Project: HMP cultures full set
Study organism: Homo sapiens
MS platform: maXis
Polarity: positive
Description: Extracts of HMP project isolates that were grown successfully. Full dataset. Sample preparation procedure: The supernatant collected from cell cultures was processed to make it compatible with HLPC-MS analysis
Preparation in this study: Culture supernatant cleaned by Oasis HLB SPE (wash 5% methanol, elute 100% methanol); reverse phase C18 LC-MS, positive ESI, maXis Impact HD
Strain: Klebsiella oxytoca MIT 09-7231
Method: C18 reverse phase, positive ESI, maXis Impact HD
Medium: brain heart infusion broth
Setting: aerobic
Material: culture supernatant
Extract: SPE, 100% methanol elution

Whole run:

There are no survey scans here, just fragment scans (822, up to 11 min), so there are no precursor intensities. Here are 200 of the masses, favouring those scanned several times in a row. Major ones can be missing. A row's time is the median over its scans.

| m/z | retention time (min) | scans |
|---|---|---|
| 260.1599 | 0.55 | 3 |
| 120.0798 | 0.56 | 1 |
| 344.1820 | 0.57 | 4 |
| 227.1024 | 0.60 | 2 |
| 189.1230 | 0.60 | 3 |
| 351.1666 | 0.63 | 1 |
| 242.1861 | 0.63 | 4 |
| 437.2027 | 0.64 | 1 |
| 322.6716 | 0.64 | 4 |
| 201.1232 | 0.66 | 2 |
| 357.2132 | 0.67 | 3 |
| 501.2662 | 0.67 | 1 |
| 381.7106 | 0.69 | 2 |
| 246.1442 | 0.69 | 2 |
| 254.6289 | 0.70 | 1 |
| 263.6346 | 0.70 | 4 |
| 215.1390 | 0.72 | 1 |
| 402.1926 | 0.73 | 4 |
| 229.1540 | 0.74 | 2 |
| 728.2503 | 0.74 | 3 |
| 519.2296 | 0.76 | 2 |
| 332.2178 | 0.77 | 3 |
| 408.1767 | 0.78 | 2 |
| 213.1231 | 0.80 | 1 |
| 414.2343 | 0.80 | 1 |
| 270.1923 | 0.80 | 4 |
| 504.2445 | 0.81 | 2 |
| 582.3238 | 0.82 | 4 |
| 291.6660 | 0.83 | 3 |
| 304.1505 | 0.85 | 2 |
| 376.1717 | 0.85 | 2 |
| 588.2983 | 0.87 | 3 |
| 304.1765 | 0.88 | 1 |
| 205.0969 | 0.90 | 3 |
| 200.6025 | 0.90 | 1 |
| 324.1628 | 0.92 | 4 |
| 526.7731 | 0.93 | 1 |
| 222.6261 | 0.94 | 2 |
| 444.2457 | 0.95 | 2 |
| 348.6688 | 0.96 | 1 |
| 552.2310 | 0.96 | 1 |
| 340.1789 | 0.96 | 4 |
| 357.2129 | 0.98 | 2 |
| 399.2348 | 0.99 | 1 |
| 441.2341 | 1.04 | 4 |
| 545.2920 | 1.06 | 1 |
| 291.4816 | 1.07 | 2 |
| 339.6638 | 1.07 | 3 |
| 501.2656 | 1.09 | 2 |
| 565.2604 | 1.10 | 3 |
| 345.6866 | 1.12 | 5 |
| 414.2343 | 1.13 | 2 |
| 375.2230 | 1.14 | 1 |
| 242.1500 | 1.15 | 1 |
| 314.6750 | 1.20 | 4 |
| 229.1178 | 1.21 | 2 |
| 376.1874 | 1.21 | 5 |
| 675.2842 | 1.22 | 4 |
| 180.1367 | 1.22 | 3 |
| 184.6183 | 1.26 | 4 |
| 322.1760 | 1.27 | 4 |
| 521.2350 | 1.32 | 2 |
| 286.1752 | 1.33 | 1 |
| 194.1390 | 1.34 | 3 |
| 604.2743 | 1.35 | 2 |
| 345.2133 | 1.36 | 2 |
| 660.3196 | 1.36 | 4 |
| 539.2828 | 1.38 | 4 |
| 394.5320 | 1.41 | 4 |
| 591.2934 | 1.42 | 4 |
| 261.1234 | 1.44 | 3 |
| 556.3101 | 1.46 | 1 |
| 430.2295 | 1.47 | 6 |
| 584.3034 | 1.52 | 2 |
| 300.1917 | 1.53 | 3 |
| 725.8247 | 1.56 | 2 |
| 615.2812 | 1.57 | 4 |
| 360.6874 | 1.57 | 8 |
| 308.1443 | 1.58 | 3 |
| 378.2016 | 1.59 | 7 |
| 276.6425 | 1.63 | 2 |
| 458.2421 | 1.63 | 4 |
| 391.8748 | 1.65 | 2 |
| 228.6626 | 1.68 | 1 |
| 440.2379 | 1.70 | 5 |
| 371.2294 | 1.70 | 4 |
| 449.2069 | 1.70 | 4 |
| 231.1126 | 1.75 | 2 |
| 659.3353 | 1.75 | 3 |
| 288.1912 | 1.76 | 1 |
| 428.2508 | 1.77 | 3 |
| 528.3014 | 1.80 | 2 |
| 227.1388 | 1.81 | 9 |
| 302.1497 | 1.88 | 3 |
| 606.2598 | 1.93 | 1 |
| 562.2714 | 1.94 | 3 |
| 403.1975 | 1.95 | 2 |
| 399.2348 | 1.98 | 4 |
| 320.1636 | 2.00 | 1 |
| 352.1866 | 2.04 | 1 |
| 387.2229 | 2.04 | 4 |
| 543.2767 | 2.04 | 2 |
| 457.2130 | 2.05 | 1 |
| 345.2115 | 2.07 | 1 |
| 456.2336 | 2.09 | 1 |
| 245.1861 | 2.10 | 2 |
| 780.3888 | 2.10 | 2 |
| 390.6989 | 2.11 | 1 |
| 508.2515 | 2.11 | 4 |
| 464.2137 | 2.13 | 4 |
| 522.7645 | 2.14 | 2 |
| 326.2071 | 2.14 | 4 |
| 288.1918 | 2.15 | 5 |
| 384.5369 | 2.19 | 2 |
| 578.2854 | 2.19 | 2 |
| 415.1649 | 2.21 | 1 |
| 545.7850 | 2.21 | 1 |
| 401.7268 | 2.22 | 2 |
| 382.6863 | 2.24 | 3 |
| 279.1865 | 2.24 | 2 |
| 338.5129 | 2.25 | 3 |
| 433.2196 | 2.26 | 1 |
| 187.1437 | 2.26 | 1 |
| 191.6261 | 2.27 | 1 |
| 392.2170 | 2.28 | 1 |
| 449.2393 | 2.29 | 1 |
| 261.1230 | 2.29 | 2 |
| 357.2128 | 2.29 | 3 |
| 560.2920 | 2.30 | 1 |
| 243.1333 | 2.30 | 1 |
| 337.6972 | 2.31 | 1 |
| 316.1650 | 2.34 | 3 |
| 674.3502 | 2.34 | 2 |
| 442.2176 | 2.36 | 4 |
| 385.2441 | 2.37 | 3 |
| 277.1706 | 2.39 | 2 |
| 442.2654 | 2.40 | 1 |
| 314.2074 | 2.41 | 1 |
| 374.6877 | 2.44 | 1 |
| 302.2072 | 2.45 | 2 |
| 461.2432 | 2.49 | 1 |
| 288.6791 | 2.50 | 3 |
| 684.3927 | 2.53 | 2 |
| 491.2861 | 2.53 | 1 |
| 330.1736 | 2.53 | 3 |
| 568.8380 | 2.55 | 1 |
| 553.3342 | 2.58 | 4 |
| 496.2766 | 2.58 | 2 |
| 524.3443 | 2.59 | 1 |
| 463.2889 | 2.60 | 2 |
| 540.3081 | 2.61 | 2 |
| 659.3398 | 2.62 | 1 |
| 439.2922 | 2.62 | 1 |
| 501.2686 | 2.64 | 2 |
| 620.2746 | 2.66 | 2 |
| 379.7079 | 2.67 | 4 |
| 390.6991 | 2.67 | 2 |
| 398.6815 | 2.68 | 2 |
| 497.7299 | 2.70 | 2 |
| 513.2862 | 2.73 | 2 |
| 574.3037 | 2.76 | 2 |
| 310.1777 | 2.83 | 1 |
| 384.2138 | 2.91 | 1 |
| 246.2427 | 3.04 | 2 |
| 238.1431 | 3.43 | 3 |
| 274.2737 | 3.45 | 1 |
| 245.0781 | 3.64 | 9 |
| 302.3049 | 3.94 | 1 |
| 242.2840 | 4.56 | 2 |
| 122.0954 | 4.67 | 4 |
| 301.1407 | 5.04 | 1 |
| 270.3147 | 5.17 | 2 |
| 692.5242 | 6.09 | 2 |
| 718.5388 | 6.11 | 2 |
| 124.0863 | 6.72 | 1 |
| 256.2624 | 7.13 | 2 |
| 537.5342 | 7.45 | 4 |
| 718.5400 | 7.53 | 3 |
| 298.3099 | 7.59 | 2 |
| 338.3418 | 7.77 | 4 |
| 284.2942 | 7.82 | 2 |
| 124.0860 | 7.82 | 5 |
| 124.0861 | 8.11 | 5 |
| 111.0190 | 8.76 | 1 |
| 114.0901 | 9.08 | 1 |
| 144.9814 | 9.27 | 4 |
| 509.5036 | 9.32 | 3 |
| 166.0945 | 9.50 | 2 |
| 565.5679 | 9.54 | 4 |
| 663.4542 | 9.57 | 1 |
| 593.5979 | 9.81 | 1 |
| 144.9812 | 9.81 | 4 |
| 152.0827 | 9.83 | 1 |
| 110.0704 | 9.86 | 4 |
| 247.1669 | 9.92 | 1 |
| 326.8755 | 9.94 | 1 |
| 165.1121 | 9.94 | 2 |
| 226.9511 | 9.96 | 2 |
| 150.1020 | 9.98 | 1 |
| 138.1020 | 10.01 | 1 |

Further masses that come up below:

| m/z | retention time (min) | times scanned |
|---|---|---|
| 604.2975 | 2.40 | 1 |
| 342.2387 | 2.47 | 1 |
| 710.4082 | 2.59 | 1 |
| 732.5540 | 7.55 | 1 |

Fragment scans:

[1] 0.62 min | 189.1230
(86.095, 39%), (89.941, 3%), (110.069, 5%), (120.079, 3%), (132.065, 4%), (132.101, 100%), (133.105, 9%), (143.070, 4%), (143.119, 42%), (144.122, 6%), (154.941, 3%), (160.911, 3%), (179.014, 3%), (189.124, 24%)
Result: [M+H]+, C8H16N2O3, CC(C)CC(NC(=O)CN)C(=O)O, Gly-Leu [level 2] Stereochemistry is not determined.

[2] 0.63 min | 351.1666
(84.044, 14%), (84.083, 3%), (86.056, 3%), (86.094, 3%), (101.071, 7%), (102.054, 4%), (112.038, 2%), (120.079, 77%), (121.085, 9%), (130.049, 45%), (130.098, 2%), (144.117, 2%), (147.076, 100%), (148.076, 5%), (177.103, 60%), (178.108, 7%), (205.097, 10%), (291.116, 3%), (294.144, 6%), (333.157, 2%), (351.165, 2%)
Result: Likely Gly-Phe-Gln, NCC(=O)NC(Cc1ccccc1)C(=O)NC(CCC(N)=O)C(=O)O or a close isomer (C16H22N4O5, [M+H]+).

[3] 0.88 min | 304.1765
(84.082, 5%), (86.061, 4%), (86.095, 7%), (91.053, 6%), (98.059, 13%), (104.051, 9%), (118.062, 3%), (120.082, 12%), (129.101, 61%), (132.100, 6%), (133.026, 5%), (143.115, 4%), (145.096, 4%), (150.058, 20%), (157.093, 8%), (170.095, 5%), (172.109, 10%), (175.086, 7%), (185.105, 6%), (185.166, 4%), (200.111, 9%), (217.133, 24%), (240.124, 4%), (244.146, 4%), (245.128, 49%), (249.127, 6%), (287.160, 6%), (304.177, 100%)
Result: Assigned ions: 245.128 C14H17N2O2+, 217.133 C13H17N2O+, 129.101 C6H13N2O+, 120.082 C8H10N+. Tentatively N=C(N)NCCCC1NC(=O)C(Cc2ccccc2)NC1=O or a related isomer (C15H21N5O2, [M+H]+).

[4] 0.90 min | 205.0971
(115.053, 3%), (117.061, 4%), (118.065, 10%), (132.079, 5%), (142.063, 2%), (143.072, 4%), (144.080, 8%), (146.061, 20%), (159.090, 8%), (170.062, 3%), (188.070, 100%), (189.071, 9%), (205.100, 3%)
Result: C11H12N2O2, seen as [M+H]+. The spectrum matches Tryptophan, NC(Cc1c[nH]c2ccccc12)C(=O)O (MSI level 2). Alternative with the same formula: O=C(O)CNCc1c[nH]c2ccccc12.

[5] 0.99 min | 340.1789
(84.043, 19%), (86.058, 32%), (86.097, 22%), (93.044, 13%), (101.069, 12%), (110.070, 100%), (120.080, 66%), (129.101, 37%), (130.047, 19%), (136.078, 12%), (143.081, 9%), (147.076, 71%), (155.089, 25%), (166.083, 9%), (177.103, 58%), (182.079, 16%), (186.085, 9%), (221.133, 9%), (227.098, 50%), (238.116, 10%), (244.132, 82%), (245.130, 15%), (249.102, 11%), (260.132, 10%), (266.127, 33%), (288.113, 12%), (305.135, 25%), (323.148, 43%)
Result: Likely Alogliptin, Cn1c(=O)cc(N2CCCC(N)C2)n(Cc2ccccc2C#N)c1=O or a close isomer (C18H21N5O2, [M+H]+). This scan alone may not settle the call.
Ranked candidates for C18H21N5O2 [M+H]+:
- Alogliptin, Cn1c(=O)cc(N2CCCC(N)C2)n(Cc2ccccc2C#N)c1=O (40%)
- other (60%)

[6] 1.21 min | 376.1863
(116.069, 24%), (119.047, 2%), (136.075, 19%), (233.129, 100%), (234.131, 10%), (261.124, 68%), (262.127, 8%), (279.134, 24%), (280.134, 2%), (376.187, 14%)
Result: Likely Pro-Tyr-Pro, O=C(NC(Cc1ccc(O)cc1)C(=O)N1CCCC1C(=O)O)C1CCCN1 or a close isomer (C19H25N3O5, [M+H]+).

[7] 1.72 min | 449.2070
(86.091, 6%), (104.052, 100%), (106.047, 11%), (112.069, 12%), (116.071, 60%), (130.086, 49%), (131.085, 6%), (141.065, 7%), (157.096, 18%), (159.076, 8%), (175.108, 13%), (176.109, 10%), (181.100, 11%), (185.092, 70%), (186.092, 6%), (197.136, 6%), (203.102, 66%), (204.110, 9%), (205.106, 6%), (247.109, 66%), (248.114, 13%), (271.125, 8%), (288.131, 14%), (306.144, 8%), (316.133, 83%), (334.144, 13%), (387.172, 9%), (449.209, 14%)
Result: Assigned ions: 247.109 C10H19N2O3S+, 203.102 C8H15N2O4+, 185.092 C8H13N2O3+, 104.052 C4H10NS+. Likely CSCCC(NC(=O)C(NC(=O)C(N)C(C)O)C(C)O)C(=O)N1CCCC1C(=O)O or a close isomer (C18H32N4O7S, [M+H]+). Likely class: Carboxylic acids and derivatives.

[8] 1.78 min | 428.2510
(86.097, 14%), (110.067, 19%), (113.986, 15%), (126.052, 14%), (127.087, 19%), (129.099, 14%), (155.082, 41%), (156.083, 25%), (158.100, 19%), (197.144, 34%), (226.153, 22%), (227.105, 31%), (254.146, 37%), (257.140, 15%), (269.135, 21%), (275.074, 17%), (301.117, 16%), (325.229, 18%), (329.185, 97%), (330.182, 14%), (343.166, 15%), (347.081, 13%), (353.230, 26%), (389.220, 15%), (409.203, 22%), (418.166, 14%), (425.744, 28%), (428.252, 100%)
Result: Likely CC(C)C(N)C(=O)N1CCCC1C(=O)NCC(=O)NC(C(=O)NCC(=O)O)C(C)C or a close isomer (C19H33N5O6, [M+H]+).

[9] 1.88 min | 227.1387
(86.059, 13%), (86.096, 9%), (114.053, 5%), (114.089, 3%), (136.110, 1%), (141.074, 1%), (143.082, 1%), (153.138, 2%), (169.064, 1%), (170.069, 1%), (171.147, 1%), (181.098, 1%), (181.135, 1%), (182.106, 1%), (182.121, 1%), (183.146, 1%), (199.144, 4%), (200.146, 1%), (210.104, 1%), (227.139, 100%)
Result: The precursor loses CO (carbon monoxide) to 199.144. Marker ions: 86.096 leucine/isoleucine immonium. Neutral formula C11H18N2O3 ([M+H]+); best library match cyclo(L-Leu-L-4-Hyp), SMILES CC(C)CC1NC(=O)C2CC(O)CN2C1=O. A positional isomer or stereoisomer could give the same spectrum.

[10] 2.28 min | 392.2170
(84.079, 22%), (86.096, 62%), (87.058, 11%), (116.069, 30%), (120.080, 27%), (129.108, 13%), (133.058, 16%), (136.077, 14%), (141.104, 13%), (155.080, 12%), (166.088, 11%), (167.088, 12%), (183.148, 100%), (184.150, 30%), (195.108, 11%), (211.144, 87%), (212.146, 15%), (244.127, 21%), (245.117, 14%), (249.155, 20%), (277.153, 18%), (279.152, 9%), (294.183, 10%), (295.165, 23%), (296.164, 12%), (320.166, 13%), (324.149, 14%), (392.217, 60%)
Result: Tentatively Pro-Leu-Tyr, CC(C)CC(NC(=O)C1CCCN1)C(=O)NC(Cc1ccc(O)cc1)C(=O)O or a related isomer (C20H29N3O5, [M+H]+).
Ranked candidates for C20H29N3O5 [M+H]+:
- Pro-Leu-Tyr, CC(C)CC(NC(=O)C1CCCN1)C(=O)NC(Cc1ccc(O)cc1)C(=O)O (13%)
- Pro-Ile-Tyr, CCC(C)C(NC(=O)C1CCCN1)C(=O)NC(Cc1ccc(O)cc1)C(=O)O (7%)
- other (80%)

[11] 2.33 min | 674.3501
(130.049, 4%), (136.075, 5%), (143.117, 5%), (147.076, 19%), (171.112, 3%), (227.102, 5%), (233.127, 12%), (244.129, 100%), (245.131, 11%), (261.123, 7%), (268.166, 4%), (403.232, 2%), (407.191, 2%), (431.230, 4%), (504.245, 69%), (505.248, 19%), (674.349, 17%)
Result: Assigned ions: 261.123 C14H17N2O3+, 233.127 C13H17N2O2+, 147.076 C5H11N2O3+, 143.117 C7H15N2O+. Tentatively CC(N)C(=O)NC(C(=O)N1CCCC1C(=O)NC(Cc1ccc(O)cc1)C(=O)N1CCCC1C(=O)NC(CCC(N)=O)C(=O)O)C(C)C or a related isomer (C32H47N7O9, [M+H]+).

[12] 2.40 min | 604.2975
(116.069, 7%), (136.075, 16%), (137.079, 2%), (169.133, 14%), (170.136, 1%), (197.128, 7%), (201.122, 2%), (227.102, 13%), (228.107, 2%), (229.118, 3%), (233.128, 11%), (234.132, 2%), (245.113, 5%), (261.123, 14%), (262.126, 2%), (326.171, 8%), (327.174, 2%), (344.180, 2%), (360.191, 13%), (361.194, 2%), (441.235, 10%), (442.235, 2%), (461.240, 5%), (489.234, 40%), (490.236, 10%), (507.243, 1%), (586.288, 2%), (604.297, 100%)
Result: Likely beta-casochemotide-1, CC(C)C(NC(=O)C1CCCN1C(=O)C(N)Cc1ccc(O)cc1)C(=O)NC(CCC(=O)O)C(=O)N1CCCC1C(=O)O or a close isomer (C29H41N5O9, [M+H]+).

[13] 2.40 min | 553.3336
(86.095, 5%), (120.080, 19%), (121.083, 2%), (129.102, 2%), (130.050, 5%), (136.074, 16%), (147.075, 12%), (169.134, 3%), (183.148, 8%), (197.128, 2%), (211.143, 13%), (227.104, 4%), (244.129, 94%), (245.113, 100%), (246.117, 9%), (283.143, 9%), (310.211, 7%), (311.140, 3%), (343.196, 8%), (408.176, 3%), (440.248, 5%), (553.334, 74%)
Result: Tentatively CC(C)CC(N)C(=O)N1CCCC1C(=O)NC(C(=O)N1CCCC1C(=O)NC(CCC(N)=O)C(=O)O)C(C)C or a related isomer (C26H44N6O7, [M+H]+).

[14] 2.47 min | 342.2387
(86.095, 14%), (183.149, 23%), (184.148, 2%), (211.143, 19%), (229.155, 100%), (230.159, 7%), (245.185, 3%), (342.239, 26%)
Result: [M+H]+, C17H31N3O4, CCC(C)C(N)C(=O)N1CCCC1C(=O)NC(C(=O)O)C(C)CC, diprotin A [level 2] Stereochemistry is not determined.

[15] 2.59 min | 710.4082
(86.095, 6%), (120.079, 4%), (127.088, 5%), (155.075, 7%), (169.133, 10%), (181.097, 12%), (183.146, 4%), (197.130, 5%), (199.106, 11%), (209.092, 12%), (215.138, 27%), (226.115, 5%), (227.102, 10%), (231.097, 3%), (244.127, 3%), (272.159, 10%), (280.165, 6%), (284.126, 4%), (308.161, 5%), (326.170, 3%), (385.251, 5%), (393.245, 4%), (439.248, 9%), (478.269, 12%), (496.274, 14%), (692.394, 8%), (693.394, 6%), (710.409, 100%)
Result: Precursor loses H2O to 692.394. Assigned ions: 272.159 C12H22N3O4+, 215.138 C10H19N2O3+, 209.092 C10H13N2O3+, 199.106 C9H15N2O3+, 181.097 C9H13N2O2+, 169.133 C9H17N2O+. Tentatively CC(C)CC(NC(=O)C(NC(=O)C1CCCN1C(=O)C(N)CCC(=O)O)C(C)C)C(=O)NCC(=O)N1CCCC1C(=O)NC(C(=O)O)C(C)C or a related isomer (C33H55N7O10, [M+H]+).

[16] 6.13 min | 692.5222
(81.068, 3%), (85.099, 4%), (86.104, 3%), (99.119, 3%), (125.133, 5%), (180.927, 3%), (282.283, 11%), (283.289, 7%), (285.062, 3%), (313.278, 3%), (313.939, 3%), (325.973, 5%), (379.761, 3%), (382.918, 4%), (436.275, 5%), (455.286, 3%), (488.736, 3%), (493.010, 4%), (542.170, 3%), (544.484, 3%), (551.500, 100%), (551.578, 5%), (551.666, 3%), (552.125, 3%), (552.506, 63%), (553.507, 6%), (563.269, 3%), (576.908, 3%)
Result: Fragments are those of a phosphatidylethanolamine. Mass fits PE 32:0, C37H74NO8P, as [M+H]+.

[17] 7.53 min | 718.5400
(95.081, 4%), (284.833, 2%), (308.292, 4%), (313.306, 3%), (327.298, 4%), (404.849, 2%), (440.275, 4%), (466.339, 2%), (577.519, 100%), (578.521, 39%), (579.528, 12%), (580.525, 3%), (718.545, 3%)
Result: Fragments are those of a phosphatidylethanolamine. Mass fits PE 34:1, C39H76NO8P, as [M+H]+. Only the total of carbons and double bonds is known.

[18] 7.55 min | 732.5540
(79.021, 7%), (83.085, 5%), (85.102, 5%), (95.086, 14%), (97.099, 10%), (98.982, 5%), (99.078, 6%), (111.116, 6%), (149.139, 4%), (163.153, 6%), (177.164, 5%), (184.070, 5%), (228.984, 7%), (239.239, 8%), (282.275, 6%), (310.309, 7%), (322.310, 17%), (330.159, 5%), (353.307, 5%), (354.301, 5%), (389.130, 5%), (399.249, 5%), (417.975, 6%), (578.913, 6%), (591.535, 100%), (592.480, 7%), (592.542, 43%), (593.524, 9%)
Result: [M+H]+ of PE 35:1, C40H78NO8P (rule-based lipid annotation). Only the total of carbons and double bonds is known.

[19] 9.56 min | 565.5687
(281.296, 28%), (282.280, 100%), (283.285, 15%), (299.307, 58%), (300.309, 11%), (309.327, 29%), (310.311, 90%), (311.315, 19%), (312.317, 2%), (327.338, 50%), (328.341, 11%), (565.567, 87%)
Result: Likely N-[2-(hexadecanoylamino)ethyl]octadecanamide, CCCCCCCCCCCCCCCCCC(=O)NCCNC(=O)CCCCCCCCCCCCCCC or a close isomer (C36H72N2O2, [M+H]+). Likely class: Fatty Acyls.

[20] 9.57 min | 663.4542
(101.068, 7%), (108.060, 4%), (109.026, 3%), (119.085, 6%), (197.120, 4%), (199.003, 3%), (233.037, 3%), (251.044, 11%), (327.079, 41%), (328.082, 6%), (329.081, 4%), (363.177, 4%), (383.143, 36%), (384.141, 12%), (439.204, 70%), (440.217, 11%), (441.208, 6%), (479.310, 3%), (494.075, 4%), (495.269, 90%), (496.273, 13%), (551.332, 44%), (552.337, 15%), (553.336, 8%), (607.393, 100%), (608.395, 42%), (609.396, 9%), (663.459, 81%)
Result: [M+H]+ of Tris(2,4-di-tert-butylphenyl)phosphate (C42H63O4P); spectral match. CC(C)(C)c1ccc(OP(=O)(Oc2ccc(C(C)(C)C)cc2C(C)(C)C)Oc2ccc(C(C)(C)C)cc2C(C)(C)C)c(C(C)(C)C)c1

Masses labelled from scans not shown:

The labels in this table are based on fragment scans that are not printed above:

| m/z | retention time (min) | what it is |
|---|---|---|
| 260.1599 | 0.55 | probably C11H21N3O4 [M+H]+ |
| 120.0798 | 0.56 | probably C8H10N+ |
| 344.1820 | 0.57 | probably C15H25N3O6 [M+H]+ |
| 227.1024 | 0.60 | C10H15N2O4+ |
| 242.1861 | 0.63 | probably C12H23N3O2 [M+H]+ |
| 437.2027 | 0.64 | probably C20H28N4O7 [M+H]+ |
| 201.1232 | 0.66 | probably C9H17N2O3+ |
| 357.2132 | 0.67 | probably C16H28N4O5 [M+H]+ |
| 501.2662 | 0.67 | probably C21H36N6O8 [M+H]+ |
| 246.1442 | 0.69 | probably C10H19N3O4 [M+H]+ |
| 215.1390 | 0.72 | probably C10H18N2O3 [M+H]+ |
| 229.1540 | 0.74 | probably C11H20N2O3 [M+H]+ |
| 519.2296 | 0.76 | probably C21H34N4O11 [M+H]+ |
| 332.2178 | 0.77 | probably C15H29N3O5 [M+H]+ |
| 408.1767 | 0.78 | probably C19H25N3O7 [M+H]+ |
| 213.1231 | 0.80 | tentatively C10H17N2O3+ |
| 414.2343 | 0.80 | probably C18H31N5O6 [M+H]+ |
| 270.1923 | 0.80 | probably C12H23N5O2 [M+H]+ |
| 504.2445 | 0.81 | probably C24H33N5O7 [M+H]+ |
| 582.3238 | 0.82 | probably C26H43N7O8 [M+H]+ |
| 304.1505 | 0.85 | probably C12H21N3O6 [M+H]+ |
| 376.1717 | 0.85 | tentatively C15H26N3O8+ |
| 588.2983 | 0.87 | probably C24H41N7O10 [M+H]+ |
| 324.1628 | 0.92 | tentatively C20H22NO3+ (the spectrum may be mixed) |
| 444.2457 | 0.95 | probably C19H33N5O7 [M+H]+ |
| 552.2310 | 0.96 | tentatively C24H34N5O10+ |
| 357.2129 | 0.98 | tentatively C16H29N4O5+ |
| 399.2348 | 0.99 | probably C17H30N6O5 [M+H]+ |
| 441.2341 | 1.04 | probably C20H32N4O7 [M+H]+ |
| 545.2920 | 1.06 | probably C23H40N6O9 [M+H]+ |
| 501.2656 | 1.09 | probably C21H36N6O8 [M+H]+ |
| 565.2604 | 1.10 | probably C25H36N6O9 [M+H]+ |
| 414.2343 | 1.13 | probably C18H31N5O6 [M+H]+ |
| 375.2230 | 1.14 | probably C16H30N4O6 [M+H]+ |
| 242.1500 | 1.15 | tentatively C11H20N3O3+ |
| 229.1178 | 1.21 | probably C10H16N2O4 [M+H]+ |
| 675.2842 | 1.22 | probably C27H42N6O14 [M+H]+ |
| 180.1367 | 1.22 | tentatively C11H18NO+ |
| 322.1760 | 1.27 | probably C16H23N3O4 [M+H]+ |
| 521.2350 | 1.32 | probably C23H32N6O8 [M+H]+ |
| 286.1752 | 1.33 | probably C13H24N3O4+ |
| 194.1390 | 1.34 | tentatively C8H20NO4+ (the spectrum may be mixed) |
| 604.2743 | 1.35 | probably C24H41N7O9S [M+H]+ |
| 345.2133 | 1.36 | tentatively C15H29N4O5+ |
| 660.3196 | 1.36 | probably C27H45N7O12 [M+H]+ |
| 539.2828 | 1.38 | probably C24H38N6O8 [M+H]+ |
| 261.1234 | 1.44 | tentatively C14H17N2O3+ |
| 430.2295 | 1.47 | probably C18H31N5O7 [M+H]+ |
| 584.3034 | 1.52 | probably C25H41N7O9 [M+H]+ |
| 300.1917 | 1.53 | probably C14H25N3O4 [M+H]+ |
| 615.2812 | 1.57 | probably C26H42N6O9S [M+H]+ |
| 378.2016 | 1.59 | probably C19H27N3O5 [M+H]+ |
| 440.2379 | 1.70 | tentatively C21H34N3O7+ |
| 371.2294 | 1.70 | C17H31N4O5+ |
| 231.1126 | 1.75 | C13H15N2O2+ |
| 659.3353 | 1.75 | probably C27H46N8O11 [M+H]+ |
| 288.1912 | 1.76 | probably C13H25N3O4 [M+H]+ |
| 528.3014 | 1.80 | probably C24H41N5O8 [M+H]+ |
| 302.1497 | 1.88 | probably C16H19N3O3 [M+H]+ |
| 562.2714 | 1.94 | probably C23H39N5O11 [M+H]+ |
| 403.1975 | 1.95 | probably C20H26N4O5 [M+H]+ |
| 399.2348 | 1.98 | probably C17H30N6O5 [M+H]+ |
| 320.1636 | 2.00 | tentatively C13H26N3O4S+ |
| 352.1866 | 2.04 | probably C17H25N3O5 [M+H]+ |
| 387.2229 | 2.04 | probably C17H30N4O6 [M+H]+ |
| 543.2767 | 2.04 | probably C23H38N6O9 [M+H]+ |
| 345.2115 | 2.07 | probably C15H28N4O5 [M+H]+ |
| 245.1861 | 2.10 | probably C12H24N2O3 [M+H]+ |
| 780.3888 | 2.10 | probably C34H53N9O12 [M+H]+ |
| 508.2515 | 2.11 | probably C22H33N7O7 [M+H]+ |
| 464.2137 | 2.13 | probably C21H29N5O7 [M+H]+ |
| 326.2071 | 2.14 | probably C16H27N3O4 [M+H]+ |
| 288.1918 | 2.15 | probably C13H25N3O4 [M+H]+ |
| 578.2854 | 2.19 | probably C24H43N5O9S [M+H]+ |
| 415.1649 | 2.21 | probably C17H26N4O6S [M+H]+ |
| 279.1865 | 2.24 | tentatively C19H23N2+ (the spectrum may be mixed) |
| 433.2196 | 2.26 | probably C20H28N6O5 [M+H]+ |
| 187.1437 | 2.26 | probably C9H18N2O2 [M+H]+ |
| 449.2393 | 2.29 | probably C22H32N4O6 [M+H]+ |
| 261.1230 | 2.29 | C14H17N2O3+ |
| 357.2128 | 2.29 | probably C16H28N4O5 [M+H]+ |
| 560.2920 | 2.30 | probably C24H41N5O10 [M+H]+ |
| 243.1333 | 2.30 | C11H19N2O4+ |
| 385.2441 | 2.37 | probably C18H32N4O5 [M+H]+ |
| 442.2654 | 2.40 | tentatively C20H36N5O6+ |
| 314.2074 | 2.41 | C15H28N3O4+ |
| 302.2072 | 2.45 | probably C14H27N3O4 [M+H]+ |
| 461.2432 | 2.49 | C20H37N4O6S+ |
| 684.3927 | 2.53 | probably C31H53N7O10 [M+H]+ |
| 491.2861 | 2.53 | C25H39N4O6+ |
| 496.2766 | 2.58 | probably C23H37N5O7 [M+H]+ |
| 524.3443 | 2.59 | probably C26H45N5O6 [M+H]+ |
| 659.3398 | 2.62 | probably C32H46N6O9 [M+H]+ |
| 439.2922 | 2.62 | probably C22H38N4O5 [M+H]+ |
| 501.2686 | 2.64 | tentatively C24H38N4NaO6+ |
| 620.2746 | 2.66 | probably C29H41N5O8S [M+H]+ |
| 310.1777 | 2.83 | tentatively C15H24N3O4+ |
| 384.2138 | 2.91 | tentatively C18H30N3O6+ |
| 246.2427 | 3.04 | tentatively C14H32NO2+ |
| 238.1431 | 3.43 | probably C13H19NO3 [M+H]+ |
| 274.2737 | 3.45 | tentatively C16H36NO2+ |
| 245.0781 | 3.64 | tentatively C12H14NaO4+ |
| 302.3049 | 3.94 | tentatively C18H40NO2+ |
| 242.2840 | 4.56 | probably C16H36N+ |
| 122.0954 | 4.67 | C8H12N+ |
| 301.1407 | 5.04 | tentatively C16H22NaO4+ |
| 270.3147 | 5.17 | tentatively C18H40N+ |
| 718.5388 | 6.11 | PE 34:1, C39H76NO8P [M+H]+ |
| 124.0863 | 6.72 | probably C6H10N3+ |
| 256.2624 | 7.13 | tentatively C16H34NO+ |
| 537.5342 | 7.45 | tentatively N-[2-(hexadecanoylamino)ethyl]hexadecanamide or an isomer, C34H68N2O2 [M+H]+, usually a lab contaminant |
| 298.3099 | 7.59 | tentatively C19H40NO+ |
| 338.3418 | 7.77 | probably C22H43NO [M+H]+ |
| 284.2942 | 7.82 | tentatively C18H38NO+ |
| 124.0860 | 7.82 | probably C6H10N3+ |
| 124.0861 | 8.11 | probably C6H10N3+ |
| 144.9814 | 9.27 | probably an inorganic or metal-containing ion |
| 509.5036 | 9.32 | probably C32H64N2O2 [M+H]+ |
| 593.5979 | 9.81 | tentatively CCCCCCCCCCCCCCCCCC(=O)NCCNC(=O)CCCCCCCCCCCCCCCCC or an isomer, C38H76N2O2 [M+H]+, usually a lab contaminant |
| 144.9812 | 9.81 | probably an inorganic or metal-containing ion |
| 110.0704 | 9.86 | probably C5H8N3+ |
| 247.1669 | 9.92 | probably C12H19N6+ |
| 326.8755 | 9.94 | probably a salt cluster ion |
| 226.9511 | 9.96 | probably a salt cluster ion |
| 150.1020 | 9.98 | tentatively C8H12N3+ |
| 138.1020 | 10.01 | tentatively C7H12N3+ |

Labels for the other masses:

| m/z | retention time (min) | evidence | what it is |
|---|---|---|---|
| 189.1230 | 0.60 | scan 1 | putatively Gly-Leu or an isomer, C8H16N2O3 [M+H]+ |
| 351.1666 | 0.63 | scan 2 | likely Gly-Phe-Gln or an isomer, C16H22N4O5 [M+H]+ |
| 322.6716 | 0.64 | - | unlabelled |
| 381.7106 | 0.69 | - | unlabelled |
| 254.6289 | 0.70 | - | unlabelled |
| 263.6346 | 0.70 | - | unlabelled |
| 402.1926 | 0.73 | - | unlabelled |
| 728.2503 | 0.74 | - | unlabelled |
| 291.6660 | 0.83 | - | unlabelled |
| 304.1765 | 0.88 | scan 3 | tentatively N=C(N)NCCCC1NC(=O)C(Cc2ccccc2)NC1=O or an isomer, C15H21N5O2 [M+H]+ |
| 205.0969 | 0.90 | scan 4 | putatively Tryptophan or an isomer, C11H12N2O2 [M+H]+ |
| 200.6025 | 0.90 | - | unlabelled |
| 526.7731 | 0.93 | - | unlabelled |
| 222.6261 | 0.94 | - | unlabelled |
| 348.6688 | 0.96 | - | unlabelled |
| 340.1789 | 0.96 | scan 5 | likely Alogliptin or an isomer, C18H21N5O2 [M+H]+ |
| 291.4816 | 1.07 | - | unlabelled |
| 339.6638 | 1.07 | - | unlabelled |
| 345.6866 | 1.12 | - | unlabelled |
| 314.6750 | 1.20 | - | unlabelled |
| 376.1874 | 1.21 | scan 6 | likely Pro-Tyr-Pro or an isomer, C19H25N3O5 [M+H]+ |
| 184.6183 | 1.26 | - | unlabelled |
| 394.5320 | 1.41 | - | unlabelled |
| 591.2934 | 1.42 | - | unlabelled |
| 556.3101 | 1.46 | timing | probably [M+NH4]+ of the molecule that gives 539.2828 (C24H38N6O8) |
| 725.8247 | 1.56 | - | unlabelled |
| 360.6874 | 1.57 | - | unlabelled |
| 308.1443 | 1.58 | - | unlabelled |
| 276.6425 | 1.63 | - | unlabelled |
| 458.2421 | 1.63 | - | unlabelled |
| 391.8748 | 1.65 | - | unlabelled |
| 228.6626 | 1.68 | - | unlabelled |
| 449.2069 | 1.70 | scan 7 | likely CSCCC(NC(=O)C(NC(=O)C(N)C(C)O)C(C)O)C(=O)N1CCCC1C(=O)O or an isomer, C18H32N4O7S [M+H]+ |
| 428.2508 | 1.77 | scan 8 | likely CC(C)C(N)C(=O)N1CCCC1C(=O)NCC(=O)NC(C(=O)NCC(=O)O)C(C)C or an isomer, C19H33N5O6 [M+H]+ |
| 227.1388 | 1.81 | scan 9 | putatively cyclo(L-Leu-L-4-Hyp) or an isomer, C11H18N2O3 [M+H]+ |
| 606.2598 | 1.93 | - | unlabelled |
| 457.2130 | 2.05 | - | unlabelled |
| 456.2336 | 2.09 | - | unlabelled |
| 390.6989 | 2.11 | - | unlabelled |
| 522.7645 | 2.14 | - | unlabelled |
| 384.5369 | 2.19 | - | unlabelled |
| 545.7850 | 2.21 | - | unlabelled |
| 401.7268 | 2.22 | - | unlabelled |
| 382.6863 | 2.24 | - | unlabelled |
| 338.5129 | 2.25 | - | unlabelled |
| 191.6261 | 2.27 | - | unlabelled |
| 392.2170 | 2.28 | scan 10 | tentatively Pro-Leu-Tyr or an isomer, C20H29N3O5 [M+H]+ |
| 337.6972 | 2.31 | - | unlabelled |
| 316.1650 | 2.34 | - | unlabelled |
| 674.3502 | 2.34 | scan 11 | tentatively CC(N)C(=O)NC(C(=O)N1CCCC1C(=O)NC(Cc1ccc(O)cc1)C(=O)N1CCCC1C(=O)NC(CCC(N)=O)C(=O)O)C(C)C or an isomer, C32H47N7O9 [M+H]+ |
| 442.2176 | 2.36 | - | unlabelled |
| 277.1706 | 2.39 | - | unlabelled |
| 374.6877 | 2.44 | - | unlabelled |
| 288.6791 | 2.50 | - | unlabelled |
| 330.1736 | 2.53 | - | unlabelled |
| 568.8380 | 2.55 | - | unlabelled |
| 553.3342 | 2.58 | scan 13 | tentatively CC(C)CC(N)C(=O)N1CCCC1C(=O)NC(C(=O)N1CCCC1C(=O)NC(CCC(N)=O)C(=O)O)C(C)C or an isomer, C26H44N6O7 [M+H]+ |
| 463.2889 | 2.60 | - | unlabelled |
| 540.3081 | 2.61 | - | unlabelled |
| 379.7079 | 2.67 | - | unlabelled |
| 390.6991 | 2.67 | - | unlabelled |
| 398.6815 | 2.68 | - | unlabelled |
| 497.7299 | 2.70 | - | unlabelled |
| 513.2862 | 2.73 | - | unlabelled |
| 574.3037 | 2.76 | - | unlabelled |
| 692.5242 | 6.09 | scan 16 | PE 32:0, C37H74NO8P [M+H]+ |
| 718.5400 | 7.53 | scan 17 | PE 34:1, C39H76NO8P [M+H]+ |
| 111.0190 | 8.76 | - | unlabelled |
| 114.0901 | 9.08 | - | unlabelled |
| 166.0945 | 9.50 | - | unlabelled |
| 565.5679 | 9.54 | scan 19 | likely N-[2-(hexadecanoylamino)ethyl]octadecanamide or an isomer, C36H72N2O2 [M+H]+, usually a lab contaminant |
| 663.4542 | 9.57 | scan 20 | putatively Tris(2,4-di-tert-butylphenyl)phosphate, C42H63O4P [M+H]+, usually a lab contaminant |
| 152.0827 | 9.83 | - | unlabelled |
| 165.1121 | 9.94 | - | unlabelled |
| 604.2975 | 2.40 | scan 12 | likely beta-casochemotide-1 or an isomer, C29H41N5O9 [M+H]+ |
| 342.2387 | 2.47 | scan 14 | putatively diprotin A or an isomer, C17H31N3O4 [M+H]+ |
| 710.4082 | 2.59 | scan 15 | tentatively CC(C)CC(NC(=O)C(NC(=O)C1CCCN1C(=O)C(N)CCC(=O)O)C(C)C)C(=O)NCC(=O)N1CCCC1C(=O)NC(C(=O)O)C(C)C or an isomer, C33H55N7O10 [M+H]+ |
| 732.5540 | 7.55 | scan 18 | PE 35:1, C40H78NO8P [M+H]+ |

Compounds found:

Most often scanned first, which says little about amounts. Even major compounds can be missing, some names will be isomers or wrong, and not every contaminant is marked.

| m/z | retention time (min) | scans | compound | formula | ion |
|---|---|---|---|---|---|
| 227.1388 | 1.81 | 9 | putatively cyclo(L-Leu-L-4-Hyp) or an isomer | C11H18N2O3 | [M+H]+ |
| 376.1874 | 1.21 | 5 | likely Pro-Tyr-Pro or an isomer | C19H25N3O5 | [M+H]+ |
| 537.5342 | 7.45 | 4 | tentatively N-[2-(hexadecanoylamino)ethyl]hexadecanamide or an isomer, usually a lab contaminant | C34H68N2O2 | [M+H]+ |
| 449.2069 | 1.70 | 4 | likely CSCCC(NC(=O)C(NC(=O)C(N)C(C)O)C(C)O)C(=O)N1CCCC1C(=O)O or an isomer | C18H32N4O7S | [M+H]+ |
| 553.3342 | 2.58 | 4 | tentatively CC(C)CC(N)C(=O)N1CCCC1C(=O)NC(C(=O)N1CCCC1C(=O)NC(CCC(N)=O)C(=O)O)C(C)C or an isomer | C26H44N6O7 | [M+H]+ |
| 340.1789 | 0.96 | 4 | likely Alogliptin or an isomer | C18H21N5O2 | [M+H]+ |
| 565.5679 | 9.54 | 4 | likely N-[2-(hexadecanoylamino)ethyl]octadecanamide or an isomer, usually a lab contaminant | C36H72N2O2 | [M+H]+ |
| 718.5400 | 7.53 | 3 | PE 34:1 | C39H76NO8P | [M+H]+ |
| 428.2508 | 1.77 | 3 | likely CC(C)C(N)C(=O)N1CCCC1C(=O)NCC(=O)NC(C(=O)NCC(=O)O)C(C)C or an isomer | C19H33N5O6 | [M+H]+ |
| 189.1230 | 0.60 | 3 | putatively Gly-Leu or an isomer | C8H16N2O3 | [M+H]+ |
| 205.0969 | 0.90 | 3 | putatively Tryptophan or an isomer | C11H12N2O2 | [M+H]+ |
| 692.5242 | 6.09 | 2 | PE 32:0 | C37H74NO8P | [M+H]+ |
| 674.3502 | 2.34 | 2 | tentatively CC(N)C(=O)NC(C(=O)N1CCCC1C(=O)NC(Cc1ccc(O)cc1)C(=O)N1CCCC1C(=O)NC(CCC(N)=O)C(=O)O)C(C)C or an isomer | C32H47N7O9 | [M+H]+ |
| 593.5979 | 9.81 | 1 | tentatively CCCCCCCCCCCCCCCCCC(=O)NCCNC(=O)CCCCCCCCCCCCCCCCC or an isomer, usually a lab contaminant | C38H76N2O2 | [M+H]+ |
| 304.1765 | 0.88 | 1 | tentatively N=C(N)NCCCC1NC(=O)C(Cc2ccccc2)NC1=O or an isomer | C15H21N5O2 | [M+H]+ |
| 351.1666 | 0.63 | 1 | likely Gly-Phe-Gln or an isomer | C16H22N4O5 | [M+H]+ |
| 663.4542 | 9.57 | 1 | putatively Tris(2,4-di-tert-butylphenyl)phosphate, usually a lab contaminant | C42H63O4P | [M+H]+ |
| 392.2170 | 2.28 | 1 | tentatively Pro-Leu-Tyr or an isomer | C20H29N3O5 | [M+H]+ |
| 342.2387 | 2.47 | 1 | putatively diprotin A or an isomer | C17H31N3O4 | [M+H]+ |
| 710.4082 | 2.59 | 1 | tentatively CC(C)CC(NC(=O)C(NC(=O)C1CCCN1C(=O)C(N)CCC(=O)O)C(C)C)C(=O)NCC(=O)N1CCCC1C(=O)NC(C(=O)O)C(C)C or an isomer | C33H55N7O10 | [M+H]+ |
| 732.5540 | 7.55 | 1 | PE 35:1 | C40H78NO8P | [M+H]+ |
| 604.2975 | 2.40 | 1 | likely beta-casochemotide-1 or an isomer | C29H41N5O9 | [M+H]+ |